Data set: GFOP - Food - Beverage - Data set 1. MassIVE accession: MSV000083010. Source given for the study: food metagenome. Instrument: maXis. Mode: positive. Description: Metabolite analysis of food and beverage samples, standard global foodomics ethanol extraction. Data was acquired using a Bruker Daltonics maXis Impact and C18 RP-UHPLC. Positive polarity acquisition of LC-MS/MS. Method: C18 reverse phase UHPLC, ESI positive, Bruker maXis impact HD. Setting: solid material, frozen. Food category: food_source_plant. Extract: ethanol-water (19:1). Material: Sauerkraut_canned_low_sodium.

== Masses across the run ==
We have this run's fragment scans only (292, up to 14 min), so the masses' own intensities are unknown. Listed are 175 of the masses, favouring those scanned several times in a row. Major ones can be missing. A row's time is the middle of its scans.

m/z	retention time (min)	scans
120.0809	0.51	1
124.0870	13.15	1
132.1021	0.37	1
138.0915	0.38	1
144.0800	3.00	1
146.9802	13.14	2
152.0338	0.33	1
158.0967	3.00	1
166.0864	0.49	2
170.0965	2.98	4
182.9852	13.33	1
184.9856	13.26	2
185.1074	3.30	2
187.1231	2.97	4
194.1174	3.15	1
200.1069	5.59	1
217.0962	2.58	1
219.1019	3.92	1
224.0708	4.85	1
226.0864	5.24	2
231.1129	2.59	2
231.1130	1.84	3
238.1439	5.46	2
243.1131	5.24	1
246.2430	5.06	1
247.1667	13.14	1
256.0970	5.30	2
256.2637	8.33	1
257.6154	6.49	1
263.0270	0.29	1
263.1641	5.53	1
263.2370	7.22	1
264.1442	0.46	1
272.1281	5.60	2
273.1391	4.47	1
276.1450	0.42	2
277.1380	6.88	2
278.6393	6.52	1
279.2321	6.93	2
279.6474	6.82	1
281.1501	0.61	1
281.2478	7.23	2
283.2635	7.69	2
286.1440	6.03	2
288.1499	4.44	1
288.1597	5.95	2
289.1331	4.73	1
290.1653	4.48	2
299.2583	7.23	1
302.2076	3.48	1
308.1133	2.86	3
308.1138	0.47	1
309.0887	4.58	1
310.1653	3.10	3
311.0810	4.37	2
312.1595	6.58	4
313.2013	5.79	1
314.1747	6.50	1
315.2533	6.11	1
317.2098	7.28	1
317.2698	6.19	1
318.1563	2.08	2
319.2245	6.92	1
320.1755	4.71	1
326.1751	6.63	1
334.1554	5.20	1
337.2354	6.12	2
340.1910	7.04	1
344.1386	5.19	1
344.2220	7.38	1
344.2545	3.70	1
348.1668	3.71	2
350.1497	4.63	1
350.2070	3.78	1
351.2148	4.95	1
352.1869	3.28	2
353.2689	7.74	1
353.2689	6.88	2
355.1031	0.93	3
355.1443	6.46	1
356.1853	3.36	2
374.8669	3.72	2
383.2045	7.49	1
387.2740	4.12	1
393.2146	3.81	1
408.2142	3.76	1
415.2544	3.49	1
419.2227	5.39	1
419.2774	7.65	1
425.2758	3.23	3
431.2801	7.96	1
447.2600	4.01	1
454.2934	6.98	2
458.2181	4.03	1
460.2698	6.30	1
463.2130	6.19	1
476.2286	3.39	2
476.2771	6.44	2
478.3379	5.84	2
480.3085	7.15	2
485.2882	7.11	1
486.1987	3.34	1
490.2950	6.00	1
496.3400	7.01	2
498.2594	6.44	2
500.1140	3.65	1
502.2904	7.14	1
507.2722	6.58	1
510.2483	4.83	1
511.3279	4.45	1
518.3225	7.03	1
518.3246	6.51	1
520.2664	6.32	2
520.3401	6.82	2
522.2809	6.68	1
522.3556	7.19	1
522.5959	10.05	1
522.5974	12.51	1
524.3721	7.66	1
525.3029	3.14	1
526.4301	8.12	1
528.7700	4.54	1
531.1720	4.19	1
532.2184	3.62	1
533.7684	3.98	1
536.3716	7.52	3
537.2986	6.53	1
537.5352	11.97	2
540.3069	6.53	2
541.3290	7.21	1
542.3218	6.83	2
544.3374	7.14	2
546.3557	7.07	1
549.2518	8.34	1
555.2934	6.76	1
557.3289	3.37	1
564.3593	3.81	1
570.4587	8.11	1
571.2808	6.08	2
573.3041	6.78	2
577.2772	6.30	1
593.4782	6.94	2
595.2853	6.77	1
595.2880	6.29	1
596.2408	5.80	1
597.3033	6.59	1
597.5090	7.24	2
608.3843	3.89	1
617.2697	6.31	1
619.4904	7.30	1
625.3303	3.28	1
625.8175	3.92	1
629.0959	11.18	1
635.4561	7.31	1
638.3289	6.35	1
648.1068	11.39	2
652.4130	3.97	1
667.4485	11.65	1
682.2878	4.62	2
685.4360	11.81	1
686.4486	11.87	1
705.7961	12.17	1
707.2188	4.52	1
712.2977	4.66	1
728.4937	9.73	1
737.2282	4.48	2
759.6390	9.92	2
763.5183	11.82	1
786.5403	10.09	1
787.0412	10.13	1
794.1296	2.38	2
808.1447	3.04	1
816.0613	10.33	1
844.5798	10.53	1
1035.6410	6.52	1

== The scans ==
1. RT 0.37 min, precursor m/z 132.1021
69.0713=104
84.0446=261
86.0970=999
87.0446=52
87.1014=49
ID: [M+H]+ of C6H13NO2; a weak lead is Leucine, CC(C)CC(N)C(=O)O or something close to it.
Peaks: 84.0446 C4H6NO+; 86.0970 C5H12N+ (loss of CH2O2); 87.0446 C4H7O2+ (loss of C2H7N)

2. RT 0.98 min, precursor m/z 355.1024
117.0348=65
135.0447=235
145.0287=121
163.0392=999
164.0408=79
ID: [M+H]+ of Chlorogenic Acid (C16H18O9); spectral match. O=C(C=Cc1ccc(O)c(O)c1)OC1CC(O)(C(=O)O)CC(O)C1O Could also be Cryptochlorogenic acid (O=C(C=Cc1ccc(O)c(O)c1)OC1C(O)CC(O)(C(=O)O)CC1O).
Peaks: 135.0447 C8H7O2+; 145.0287 C9H5O2+; 163.0392 C9H7O3+ (loss of C7H12O6)

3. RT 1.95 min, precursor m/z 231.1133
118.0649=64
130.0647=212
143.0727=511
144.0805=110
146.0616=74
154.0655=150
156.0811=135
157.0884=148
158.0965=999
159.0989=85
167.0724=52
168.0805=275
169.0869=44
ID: [M+H]+ of Tetrahydroharman-3-carboxylic acid (C13H14N2O2); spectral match. CC1NC(C(=O)O)Cc2c1[nH]c1ccccc21.
Peaks: 118.0649 C8H8N+ (loss of C5H7NO2); 130.0647 C9H8N+ indolylmethyl (quinolinium); 143.0727 C10H9N+•; 144.0805 C10H10N+ (loss of C3H5NO2); 154.0655 C11H8N+ (loss of C2H7NO2); 156.0811 C11H10N+ (loss of C2H5NO2); 157.0884 C11H11N+•; 158.0965 C11H12N+ (loss of C2H3NO2); 168.0805 C12H10N+ (loss of CH5NO2)

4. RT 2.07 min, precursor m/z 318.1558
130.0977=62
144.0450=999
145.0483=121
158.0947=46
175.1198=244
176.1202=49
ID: Tentatively N-(1H-indolyl-3-carbonyl)-arginine (2), N=C(N)NCCCC(NC(=O)c1c[nH]c2ccccc12)C(=O)O (C15H19N5O3, [M+H]+).
Structure candidates for C15H19N5O3 [M+H]+, most likely first: N-(1H-indolyl-3-carbonyl)-arginine (2), N=C(N)NCCCC(NC(=O)c1c[nH]c2ccccc12)C(=O)O, p=0.55; none of these, p=0.45
Peaks: 130.0977 C5H12N3O+ (loss of C10H8N2O2); 144.0450 C9H6NO+ (loss of C6H14N4O2); 175.1198 C6H15N4O2+ (loss of C9H5NO)

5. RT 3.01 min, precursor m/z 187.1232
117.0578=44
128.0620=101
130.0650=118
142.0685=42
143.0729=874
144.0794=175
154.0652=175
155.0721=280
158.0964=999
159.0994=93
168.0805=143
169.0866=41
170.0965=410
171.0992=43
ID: Tentatively Tetrahydroharman, CC1NCCc2c1[nH]c1ccccc21 (C12H14N2, [M+H]+).
Structure candidates for C12H14N2 [M+H]+, most likely first: Tetrahydroharman, CC1NCCc2c1[nH]c1ccccc21, p=0.63; 1-methyl-2,3,4,5-tetrahydro-1H-pyrido[4,3-b]indole, CC1NCCc2[nH]c3ccccc3c21, p=0.06; none of these, p=0.31
Peaks: 128.0620 C10H8+•; 130.0650 C9H8N+ (loss of C3H7N); 143.0729 C10H9N+•; 155.0721 C11H9N+•; 158.0964 C11H12N+ (loss of CH3N); 170.0965 C12H12N+ (loss of NH3)

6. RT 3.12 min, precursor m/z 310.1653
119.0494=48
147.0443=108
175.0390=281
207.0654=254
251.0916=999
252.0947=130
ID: [M]+ of Sinapine (C16H24NO5); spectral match. C(=CC(=O)OCC[N+](C)(C)C)c1cc(OC)c(O)c(OC)c1 Stereochemistry is not determined.
Peaks: 119.0494 C8H7O+ (loss of C8H17NO4); 147.0443 C9H7O2+ coumaroyl acylium; 207.0654 C11H11O4+ (*C(=O)C=Cc1cc(OC)c(O)c(OC)c1); 251.0916 C13H15O5+ (*CCOC(=O)C=Cc1cc(OC)c(O)c(OC)c1)

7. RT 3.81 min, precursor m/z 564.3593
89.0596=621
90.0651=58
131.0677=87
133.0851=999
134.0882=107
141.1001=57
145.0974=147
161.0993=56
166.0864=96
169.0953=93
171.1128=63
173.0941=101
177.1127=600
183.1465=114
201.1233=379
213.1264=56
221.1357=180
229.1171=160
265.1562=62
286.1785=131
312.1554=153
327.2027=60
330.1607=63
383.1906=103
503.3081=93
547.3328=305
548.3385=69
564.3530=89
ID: C24H50O13, seen as [M+NH4]+; assigned to dodecaethylene glycol, OCCOCCOCCOCCOCCOCCOCCOCCOCCOCCOCCOCCO. This scan alone may not settle the call.
Structure candidates for C24H50O13 [M+NH4]+, most likely first: dodecaethylene glycol, OCCOCCOCCOCCOCCOCCOCCOCCOCCOCCOCCOCCO, p=0.93; none of these, p=0.07
Peaks: 89.0596 C4H9O2+ (*CCOCCO); 133.0851 C6H13O3+ (*CCOCCOCCO); 166.0864 C9H12NO2+; 177.1127 C8H17O4+ (*CCOCCOCCOCCO); 327.2027 C14H31O8+ (*OCCOCCOCCOCCOCCOCCOCCO); 503.3081 C22H47O12+ (*OCCOCCOCCOCCOCCOCCOCCOCCOCCOCCOCCO); 547.3328 C24H51O13+ (loss of NH3); 564.3530 C24H54NO13+ (precursor)

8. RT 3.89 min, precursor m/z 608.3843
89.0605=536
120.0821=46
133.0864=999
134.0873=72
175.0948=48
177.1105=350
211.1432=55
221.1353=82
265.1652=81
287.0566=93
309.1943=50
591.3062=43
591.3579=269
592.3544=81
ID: [M+NH4]+ of C26H54O14, probably HO-PEG13-OH, OCCOCCOCCOCCOCCOCCOCCOCCOCCOCCOCCOCCOCCO.
Structure candidates for C26H54O14 [M+NH4]+, most likely first: HO-PEG13-OH, OCCOCCOCCOCCOCCOCCOCCOCCOCCOCCOCCOCCOCCO, p=0.84; none of these, p=0.16
Peaks: 89.0605 C4H9O2+ (*CCOCCO); 133.0864 C6H13O3+ (*CCOCCOCCO); 265.1652 C12H25O6+ (*CCOCCOCCOCCOCCOCCO); 591.3579 C26H55O14+ (loss of NH3); 592.3544 C25H54NO14+ (loss of CH4)

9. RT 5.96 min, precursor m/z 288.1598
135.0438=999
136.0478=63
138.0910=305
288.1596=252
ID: [M+H]+, C17H21NO3, O=C(C=CCCc1ccc2c(c1)OCO2)N1CCCCC1, Piperanine [level 2] Regioisomers cannot be ruled out by MS2.
Peaks: 135.0438 C8H7O2+ methylenedioxybenzyl or methoxybenzoyl; 138.0910 C8H12NO+ (*C=CC(=O)N1CCCCC1); 288.1596 C17H22NO3+ (precursor)

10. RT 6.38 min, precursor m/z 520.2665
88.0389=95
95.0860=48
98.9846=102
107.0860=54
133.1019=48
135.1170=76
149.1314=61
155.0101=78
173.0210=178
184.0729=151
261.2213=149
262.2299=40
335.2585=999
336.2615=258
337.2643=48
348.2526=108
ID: Probably LPS 18:3, C24H42NO9P, as [M+H]+.
Peaks: 88.0389 C3H6NO2+; 95.0860 C7H11+; 98.9846 H4O4P+; 107.0860 C8H11+; 133.1019 C10H13+; 135.1170 C10H15+; 155.0101 C3H8O5P+; 173.0210 C3H10O6P+; 184.0729 C5H15NO4P+; 261.2213 C18H29O+; 335.2585 C21H35O3+ (loss of C3H8NO6P); 348.2526 C21H34NO3+ (loss of C3H9O6P)

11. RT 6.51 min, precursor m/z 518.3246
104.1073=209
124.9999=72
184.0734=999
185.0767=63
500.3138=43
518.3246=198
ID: Lipid: LPC 18:3 (C26H48NO7P, [M+H]+). The chain is known only by its carbons and double bonds.
Peaks: 104.1073 C5H14NO+; 124.9999 C2H6O4P+; 184.0734 C5H15NO4P+; 500.3138 C26H47NO6P+ (loss of H2O); 518.3246 C26H49NO7P+ (precursor)

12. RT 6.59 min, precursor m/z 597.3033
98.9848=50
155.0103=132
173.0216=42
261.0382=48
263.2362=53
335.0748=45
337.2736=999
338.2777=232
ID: Tentatively the lipid LPI 18:2 (C27H49O12P, [M+H]+).
Peaks: 98.9848 H4O4P+; 155.0103 C3H8O5P+; 173.0216 C3H10O6P+; 263.2362 C18H31O+; 335.0748 C9H20O11P+; 337.2736 C21H37O3+

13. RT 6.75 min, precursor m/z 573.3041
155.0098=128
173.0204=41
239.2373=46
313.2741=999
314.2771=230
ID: Probably LPI 16:0, C25H49O12P, as [M+H]+.
Peaks: 155.0098 C3H8O5P+; 173.0204 C3H10O6P+; 239.2373 C16H31O+; 313.2741 C19H37O3+

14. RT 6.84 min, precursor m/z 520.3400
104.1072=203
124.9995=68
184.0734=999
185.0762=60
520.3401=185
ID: [M+H]+ of LPC 18:2, C26H50NO7P (rule-based lipid annotation).
Peaks: 104.1072 C5H14NO+; 124.9995 C2H6O4P+; 184.0734 C5H15NO4P+; 520.3401 C26H51NO7P+ (precursor)

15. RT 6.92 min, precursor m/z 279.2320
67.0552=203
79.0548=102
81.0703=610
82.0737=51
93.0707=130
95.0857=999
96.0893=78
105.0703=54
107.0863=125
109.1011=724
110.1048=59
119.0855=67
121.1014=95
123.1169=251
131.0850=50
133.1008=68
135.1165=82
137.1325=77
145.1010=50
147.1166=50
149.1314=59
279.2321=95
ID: Probably FA 18:3, C18H30O2, as [M+H]+.
Peaks: 67.0552 C5H7+; 79.0548 C6H7+; 81.0703 C6H9+ (loss of C12H22O2); 93.0707 C7H9+ (loss of C11H22O2); 95.0857 C7H11+ (loss of C11H20O2); 105.0703 C8H9+ (loss of C10H22O2); 107.0863 C8H11+ (loss of C10H20O2); 109.1011 C8H13+ (loss of C10H18O2); 119.0855 C9H11+ (loss of C9H20O2); 121.1014 C9H13+ (loss of C9H18O2); 123.1169 C9H15+ (loss of C9H16O2); 131.0850 C10H11+; 133.1008 C10H13+ (loss of C8H18O2); 135.1165 C10H15+ (loss of C8H16O2); 137.1325 C10H17+ (loss of C8H14O2); 145.1010 C11H13+; 147.1166 C11H15+ (loss of C7H16O2); 279.2321 C18H31O2+ (precursor)

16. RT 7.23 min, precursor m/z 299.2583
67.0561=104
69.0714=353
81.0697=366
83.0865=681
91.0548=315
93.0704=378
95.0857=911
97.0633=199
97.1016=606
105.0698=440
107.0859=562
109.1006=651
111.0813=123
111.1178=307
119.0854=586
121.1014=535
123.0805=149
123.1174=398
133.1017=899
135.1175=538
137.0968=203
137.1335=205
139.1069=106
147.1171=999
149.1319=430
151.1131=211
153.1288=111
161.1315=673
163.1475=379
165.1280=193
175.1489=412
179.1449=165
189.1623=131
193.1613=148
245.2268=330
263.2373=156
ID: Tentatively the lipid FA 18:1;O (C18H34O3, [M+H]+).
Peaks: 81.0697 C6H9+; 83.0865 C6H11+; 91.0548 C7H7+; 93.0704 C7H9+; 95.0857 C7H11+; 97.1016 C7H13+; 105.0698 C8H9+; 107.0859 C8H11+; 109.1006 C8H13+ (loss of C10H22O3); 111.0813 C7H11O+ (loss of C11H24O2); 111.1178 C8H15+ (loss of C10H20O3); 119.0854 C9H11+; 121.1014 C9H13+; 123.0805 C8H11O+; 123.1174 C9H15+ (loss of C9H20O3); 133.1017 C10H13+; 135.1175 C10H15+; 137.0968 C9H13O+; 137.1335 C10H17+ (loss of C8H18O3); 147.1171 C11H15+; 149.1319 C11H17+; 163.1475 C12H19+; 245.2268 C18H29+ (loss of 3 H2O); 263.2373 C18H31O+ (loss of 2 H2O)

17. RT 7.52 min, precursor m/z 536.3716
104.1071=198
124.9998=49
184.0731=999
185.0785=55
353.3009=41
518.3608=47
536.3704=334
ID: lysophosphatidylcholine; LPC 19:1; C27H54NO7P; [M+H]+. Double-bond position and branching are not determined.
Peaks: 104.1071 C5H14NO+; 124.9998 C2H6O4P+; 184.0731 C5H15NO4P+; 518.3608 C27H53NO6P+ (loss of H2O); 536.3704 C27H55NO7P+ (precursor)

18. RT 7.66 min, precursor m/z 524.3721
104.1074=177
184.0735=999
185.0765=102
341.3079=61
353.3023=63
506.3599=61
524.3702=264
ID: Level 3: LPC 18:0 | C26H54NO7P | [M+H]+. The spectrum gives chain length, not branching or attachment site.
Peaks: 104.1074 C5H14NO+; 184.0735 C5H15NO4P+; 506.3599 C26H53NO6P+ (loss of H2O); 524.3702 C26H55NO7P+ (precursor)

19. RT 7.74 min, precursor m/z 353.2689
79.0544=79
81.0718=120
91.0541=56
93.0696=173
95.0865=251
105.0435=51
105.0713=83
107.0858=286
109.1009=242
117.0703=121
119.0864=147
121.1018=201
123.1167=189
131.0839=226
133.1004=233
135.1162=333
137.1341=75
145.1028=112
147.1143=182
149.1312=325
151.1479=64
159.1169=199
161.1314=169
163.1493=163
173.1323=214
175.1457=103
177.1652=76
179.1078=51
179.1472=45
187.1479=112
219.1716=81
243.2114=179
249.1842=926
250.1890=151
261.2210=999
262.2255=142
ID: Tentatively the lipid MG 18:3 (C21H36O4, [M+H]+).
Peaks: 79.0544 C6H7+; 91.0541 C7H7+; 93.0696 C7H9+; 95.0865 C7H11+; 107.0858 C8H11+; 109.1009 C8H13+; 117.0703 C9H9+; 119.0864 C9H11+; 121.1018 C9H13+; 123.1167 C9H15+; 133.1004 C10H13+; 135.1162 C10H15+; 151.1479 C11H19+; 159.1169 C12H15+; 173.1323 C13H17+; 187.1479 C14H19+; 243.2114 C18H27+; 249.1842 C16H25O2+ (loss of C5H12O2); 261.2210 C18H29O+ (loss of C3H8O3)

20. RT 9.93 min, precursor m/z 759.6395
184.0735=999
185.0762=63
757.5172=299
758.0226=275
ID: SM 38:1;O2, C43H87N2O6P, [M+H]+; sphingomyelin by its class-specific fragments.
Peaks: 184.0735 C5H15NO4P+

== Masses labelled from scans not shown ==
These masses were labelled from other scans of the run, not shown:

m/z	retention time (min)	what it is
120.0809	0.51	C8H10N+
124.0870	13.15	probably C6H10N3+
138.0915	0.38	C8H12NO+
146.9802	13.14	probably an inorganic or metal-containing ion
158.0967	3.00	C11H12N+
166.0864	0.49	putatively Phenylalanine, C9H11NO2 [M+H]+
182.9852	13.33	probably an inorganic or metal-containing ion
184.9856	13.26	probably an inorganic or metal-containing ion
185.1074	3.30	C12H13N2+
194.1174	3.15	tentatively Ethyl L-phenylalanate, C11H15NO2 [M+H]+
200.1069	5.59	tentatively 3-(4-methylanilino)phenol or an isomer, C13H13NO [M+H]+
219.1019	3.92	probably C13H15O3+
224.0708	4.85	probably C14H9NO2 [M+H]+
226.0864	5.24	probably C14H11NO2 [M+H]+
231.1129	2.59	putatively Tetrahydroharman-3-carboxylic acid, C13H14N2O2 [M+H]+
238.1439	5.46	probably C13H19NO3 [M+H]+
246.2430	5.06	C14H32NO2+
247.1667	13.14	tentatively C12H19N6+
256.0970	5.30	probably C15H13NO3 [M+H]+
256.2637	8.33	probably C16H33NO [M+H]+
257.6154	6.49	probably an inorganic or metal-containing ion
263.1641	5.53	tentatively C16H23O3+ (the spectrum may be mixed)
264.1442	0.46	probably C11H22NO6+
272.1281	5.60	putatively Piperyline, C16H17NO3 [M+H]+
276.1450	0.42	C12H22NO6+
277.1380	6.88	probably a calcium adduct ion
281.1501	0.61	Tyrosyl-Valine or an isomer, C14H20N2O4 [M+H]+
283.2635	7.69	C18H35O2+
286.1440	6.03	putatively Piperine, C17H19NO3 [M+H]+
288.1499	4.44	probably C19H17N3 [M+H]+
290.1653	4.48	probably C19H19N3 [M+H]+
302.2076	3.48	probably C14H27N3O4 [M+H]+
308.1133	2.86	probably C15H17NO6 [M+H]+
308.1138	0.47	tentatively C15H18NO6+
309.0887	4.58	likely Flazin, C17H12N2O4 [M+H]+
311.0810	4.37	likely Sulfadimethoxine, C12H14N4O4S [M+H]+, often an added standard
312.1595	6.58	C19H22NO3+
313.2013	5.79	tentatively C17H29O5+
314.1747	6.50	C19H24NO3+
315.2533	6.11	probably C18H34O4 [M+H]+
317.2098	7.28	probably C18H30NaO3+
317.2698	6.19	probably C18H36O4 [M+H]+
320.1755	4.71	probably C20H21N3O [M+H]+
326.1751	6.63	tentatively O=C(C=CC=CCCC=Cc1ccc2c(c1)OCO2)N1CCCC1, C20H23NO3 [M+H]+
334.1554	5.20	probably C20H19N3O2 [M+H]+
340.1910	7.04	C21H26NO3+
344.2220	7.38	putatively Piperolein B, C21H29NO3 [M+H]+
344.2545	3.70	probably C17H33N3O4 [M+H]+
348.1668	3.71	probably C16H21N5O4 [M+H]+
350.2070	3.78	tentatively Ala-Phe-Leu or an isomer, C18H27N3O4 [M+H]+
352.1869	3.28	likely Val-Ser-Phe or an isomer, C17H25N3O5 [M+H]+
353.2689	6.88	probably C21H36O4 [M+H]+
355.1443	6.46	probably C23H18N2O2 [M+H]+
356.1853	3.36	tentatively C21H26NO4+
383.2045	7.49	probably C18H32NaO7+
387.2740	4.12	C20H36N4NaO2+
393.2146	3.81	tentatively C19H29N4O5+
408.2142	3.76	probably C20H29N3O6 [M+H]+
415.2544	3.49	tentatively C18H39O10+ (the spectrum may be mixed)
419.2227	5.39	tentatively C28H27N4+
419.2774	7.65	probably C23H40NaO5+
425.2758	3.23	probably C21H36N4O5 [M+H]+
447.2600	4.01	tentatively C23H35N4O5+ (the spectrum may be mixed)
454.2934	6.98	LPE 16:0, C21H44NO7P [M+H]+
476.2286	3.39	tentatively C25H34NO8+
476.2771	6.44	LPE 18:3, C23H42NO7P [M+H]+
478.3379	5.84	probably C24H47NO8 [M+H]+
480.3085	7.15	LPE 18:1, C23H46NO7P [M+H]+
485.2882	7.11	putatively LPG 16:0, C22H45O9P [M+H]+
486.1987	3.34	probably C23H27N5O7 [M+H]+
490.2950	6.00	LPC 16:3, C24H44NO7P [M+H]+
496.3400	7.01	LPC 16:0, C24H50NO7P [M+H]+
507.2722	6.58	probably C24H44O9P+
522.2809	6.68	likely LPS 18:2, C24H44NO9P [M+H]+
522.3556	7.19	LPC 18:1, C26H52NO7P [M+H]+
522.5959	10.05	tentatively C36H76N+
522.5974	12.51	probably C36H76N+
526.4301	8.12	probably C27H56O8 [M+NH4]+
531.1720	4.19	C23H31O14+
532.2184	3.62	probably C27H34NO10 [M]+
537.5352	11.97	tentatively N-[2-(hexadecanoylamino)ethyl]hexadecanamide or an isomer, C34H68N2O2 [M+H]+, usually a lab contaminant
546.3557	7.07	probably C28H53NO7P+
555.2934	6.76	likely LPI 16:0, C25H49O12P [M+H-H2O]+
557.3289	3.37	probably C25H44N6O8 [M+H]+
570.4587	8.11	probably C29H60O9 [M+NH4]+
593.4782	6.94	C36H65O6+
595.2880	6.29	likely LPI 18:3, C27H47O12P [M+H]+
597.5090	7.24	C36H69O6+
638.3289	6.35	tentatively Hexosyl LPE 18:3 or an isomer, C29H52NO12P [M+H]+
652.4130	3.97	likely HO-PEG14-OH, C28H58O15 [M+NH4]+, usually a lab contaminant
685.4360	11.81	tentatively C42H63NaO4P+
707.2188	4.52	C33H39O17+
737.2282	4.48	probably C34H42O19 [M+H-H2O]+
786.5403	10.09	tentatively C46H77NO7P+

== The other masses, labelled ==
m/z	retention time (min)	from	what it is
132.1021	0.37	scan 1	tentatively Leucine or an isomer, C6H13NO2 [M+H]+
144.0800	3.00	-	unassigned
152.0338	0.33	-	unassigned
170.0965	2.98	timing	probably [M+H-NH3]+ of the molecule that gives 187.1231 (tentatively Tetrahydroharman)
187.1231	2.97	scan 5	tentatively Tetrahydroharman, C12H14N2 [M+H]+
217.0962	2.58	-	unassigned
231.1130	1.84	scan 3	putatively Tetrahydroharman-3-carboxylic acid, C13H14N2O2 [M+H]+
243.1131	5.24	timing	probably [M+NH4]+ of the molecule that gives 226.0864 (C14H11NO2)
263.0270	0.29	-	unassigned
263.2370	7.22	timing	probably [M+H-2H2O]+ of the molecule that gives 299.2583 (tentatively FA 18:1;O)
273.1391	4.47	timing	probably [M+H-NH3]+ of the molecule that gives 290.1653 (C19H19N3)
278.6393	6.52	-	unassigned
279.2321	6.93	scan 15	likely FA 18:3, C18H30O2 [M+H]+
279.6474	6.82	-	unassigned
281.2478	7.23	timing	probably [M+H-H2O]+ of the molecule that gives 299.2583 (tentatively FA 18:1;O)
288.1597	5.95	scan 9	putatively Piperanine, C17H21NO3 [M+H]+
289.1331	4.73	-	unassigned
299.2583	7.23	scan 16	tentatively FA 18:1;O, C18H34O3 [M+H]+
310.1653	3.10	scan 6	putatively Sinapine, C16H24NO5 [M]+
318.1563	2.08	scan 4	tentatively N-(1H-indolyl-3-carbonyl)-arginine (2), C15H19N5O3 [M+H]+
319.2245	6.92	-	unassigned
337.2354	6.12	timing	probably [M+Na]+ of the molecule that gives 315.2533 (C18H34O4)
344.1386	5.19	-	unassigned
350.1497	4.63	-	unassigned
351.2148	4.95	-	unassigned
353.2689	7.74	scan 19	tentatively MG 18:3, C21H36O4 [M+H]+
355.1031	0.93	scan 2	putatively Chlorogenic Acid or an isomer, C16H18O9 [M+H]+
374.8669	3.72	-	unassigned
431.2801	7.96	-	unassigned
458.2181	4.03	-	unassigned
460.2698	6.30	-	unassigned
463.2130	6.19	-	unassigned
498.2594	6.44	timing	probably [M+Na]+ of the molecule that gives 476.2771 (LPE 18:3)
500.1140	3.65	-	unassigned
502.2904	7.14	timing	probably [M+Na]+ of the molecule that gives 480.3085 (LPE 18:1)
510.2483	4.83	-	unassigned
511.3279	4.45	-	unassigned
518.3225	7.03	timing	probably [M+Na]+ of the molecule that gives 496.3400 (LPC 16:0)
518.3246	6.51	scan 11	LPC 18:3, C26H48NO7P [M+H]+
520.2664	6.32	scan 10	likely LPS 18:3, C24H42NO9P [M+H]+
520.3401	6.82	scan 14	LPC 18:2, C26H50NO7P [M+H]+
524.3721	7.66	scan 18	LPC 18:0, C26H54NO7P [M+H]+
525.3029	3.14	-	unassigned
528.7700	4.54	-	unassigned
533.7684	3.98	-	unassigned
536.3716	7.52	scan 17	LPC 19:1, C27H54NO7P [M+H]+
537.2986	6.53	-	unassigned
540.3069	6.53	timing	probably [M+Na]+ of the molecule that gives 518.3246 (LPC 18:3)
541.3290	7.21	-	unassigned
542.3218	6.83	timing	probably [M+Na]+ of the molecule that gives 520.3401 (LPC 18:2)
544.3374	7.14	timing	probably [M+Na]+ of the molecule that gives 522.3556 (LPC 18:1)
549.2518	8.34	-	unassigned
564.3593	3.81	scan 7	likely dodecaethylene glycol, C24H50O13 [M+NH4]+, usually a lab contaminant
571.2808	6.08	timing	probably [2M+H]+ of the molecule that gives 286.1440 (putatively Piperine)
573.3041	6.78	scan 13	likely LPI 16:0, C25H49O12P [M+H]+
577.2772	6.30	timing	probably [M+H-H2O]+ of the molecule that gives 595.2880 (likely LPI 18:3)
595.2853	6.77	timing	probably [M+Na]+ of the molecule that gives 573.3041 (likely LPI 16:0)
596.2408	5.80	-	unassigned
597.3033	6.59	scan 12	tentatively LPI 18:2, C27H49O12P [M+H]+
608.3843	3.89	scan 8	likely HO-PEG13-OH, C26H54O14 [M+NH4]+, usually a lab contaminant
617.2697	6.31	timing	probably [M+Na]+ of the molecule that gives 595.2880 (likely LPI 18:3)
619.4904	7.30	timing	probably [2M+Na]+ of the molecule that gives 299.2583 (tentatively FA 18:1;O)
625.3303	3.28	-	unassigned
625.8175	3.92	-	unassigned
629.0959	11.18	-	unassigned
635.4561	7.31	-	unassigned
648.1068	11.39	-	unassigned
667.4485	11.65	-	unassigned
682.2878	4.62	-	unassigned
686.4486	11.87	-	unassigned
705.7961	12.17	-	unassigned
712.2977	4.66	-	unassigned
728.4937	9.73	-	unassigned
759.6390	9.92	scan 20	SM 38:1;O2, C43H87N2O6P [M+H]+
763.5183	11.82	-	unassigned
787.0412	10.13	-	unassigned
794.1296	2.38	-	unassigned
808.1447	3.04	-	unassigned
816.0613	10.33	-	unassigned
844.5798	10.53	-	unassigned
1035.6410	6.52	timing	probably [2M+H]+ of the molecule that gives 518.3246 (LPC 18:3)

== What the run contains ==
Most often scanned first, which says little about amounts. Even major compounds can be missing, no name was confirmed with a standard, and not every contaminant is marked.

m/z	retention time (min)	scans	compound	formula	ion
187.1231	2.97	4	tentatively Tetrahydroharman	C12H14N2	[M+H]+
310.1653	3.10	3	putatively Sinapine	C16H24NO5	[M]+
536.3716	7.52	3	LPC 19:1	C27H54NO7P	[M+H]+
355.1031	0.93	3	putatively Chlorogenic Acid or an isomer	C16H18O9	[M+H]+
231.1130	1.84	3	putatively Tetrahydroharman-3-carboxylic acid	C13H14N2O2	[M+H]+
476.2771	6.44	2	LPE 18:3	C23H42NO7P	[M+H]+
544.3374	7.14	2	LPC 18:1	C26H52NO7P	probably [M+Na]+
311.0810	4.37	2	likely Sulfadimethoxine, often an added standard	C12H14N4O4S	[M+H]+
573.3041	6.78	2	likely LPI 16:0	C25H49O12P	[M+H]+
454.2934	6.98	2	LPE 16:0	C21H44NO7P	[M+H]+
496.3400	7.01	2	LPC 16:0	C24H50NO7P	[M+H]+
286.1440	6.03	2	putatively Piperine	C17H19NO3	[M+H]+
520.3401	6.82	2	LPC 18:2	C26H50NO7P	[M+H]+
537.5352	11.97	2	tentatively N-[2-(hexadecanoylamino)ethyl]hexadecanamide or an isomer, usually a lab contaminant	C34H68N2O2	[M+H]+
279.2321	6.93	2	likely FA 18:3	C18H30O2	[M+H]+
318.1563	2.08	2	tentatively N-(1H-indolyl-3-carbonyl)-arginine (2)	C15H19N5O3	[M+H]+
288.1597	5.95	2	putatively Piperanine	C17H21NO3	[M+H]+
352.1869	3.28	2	likely Val-Ser-Phe or an isomer	C17H25N3O5	[M+H]+
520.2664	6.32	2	likely LPS 18:3	C24H42NO9P	[M+H]+
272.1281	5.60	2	putatively Piperyline	C16H17NO3	[M+H]+
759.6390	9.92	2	SM 38:1;O2	C43H87N2O6P	[M+H]+
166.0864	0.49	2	putatively Phenylalanine	C9H11NO2	[M+H]+
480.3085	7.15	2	LPE 18:1	C23H46NO7P	[M+H]+
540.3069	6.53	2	LPC 18:3	C26H48NO7P	probably [M+Na]+
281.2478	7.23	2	tentatively FA 18:1;O	C18H34O3	probably [M+H-H2O]+
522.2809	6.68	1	likely LPS 18:2	C24H44NO9P	[M+H]+
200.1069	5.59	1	tentatively 3-(4-methylanilino)phenol or an isomer	C13H13NO	[M+H]+
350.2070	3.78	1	tentatively Ala-Phe-Leu or an isomer	C18H27N3O4	[M+H]+
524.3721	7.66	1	LPC 18:0	C26H54NO7P	[M+H]+
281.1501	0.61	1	Tyrosyl-Valine or an isomer	C14H20N2O4	[M+H]+
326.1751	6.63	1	tentatively O=C(C=CC=CCCC=Cc1ccc2c(c1)OCO2)N1CCCC1	C20H23NO3	[M+H]+
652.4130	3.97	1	likely HO-PEG14-OH, usually a lab contaminant	C28H58O15	[M+NH4]+
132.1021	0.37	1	tentatively Leucine or an isomer	C6H13NO2	[M+H]+
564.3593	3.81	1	likely dodecaethylene glycol, usually a lab contaminant	C24H50O13	[M+NH4]+
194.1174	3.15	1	tentatively Ethyl L-phenylalanate	C11H15NO2	[M+H]+
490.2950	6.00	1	LPC 16:3	C24H44NO7P	[M+H]+
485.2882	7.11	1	putatively LPG 16:0	C22H45O9P	[M+H]+
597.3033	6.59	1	tentatively LPI 18:2	C27H49O12P	[M+H]+
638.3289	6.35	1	tentatively Hexosyl LPE 18:3 or an isomer	C29H52NO12P	[M+H]+
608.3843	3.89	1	likely HO-PEG13-OH, usually a lab contaminant	C26H54O14	[M+NH4]+
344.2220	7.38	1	putatively Piperolein B	C21H29NO3	[M+H]+
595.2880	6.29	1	likely LPI 18:3	C27H47O12P	[M+H]+
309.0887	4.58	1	likely Flazin	C17H12N2O4	[M+H]+
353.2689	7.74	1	tentatively MG 18:3	C21H36O4	[M+H]+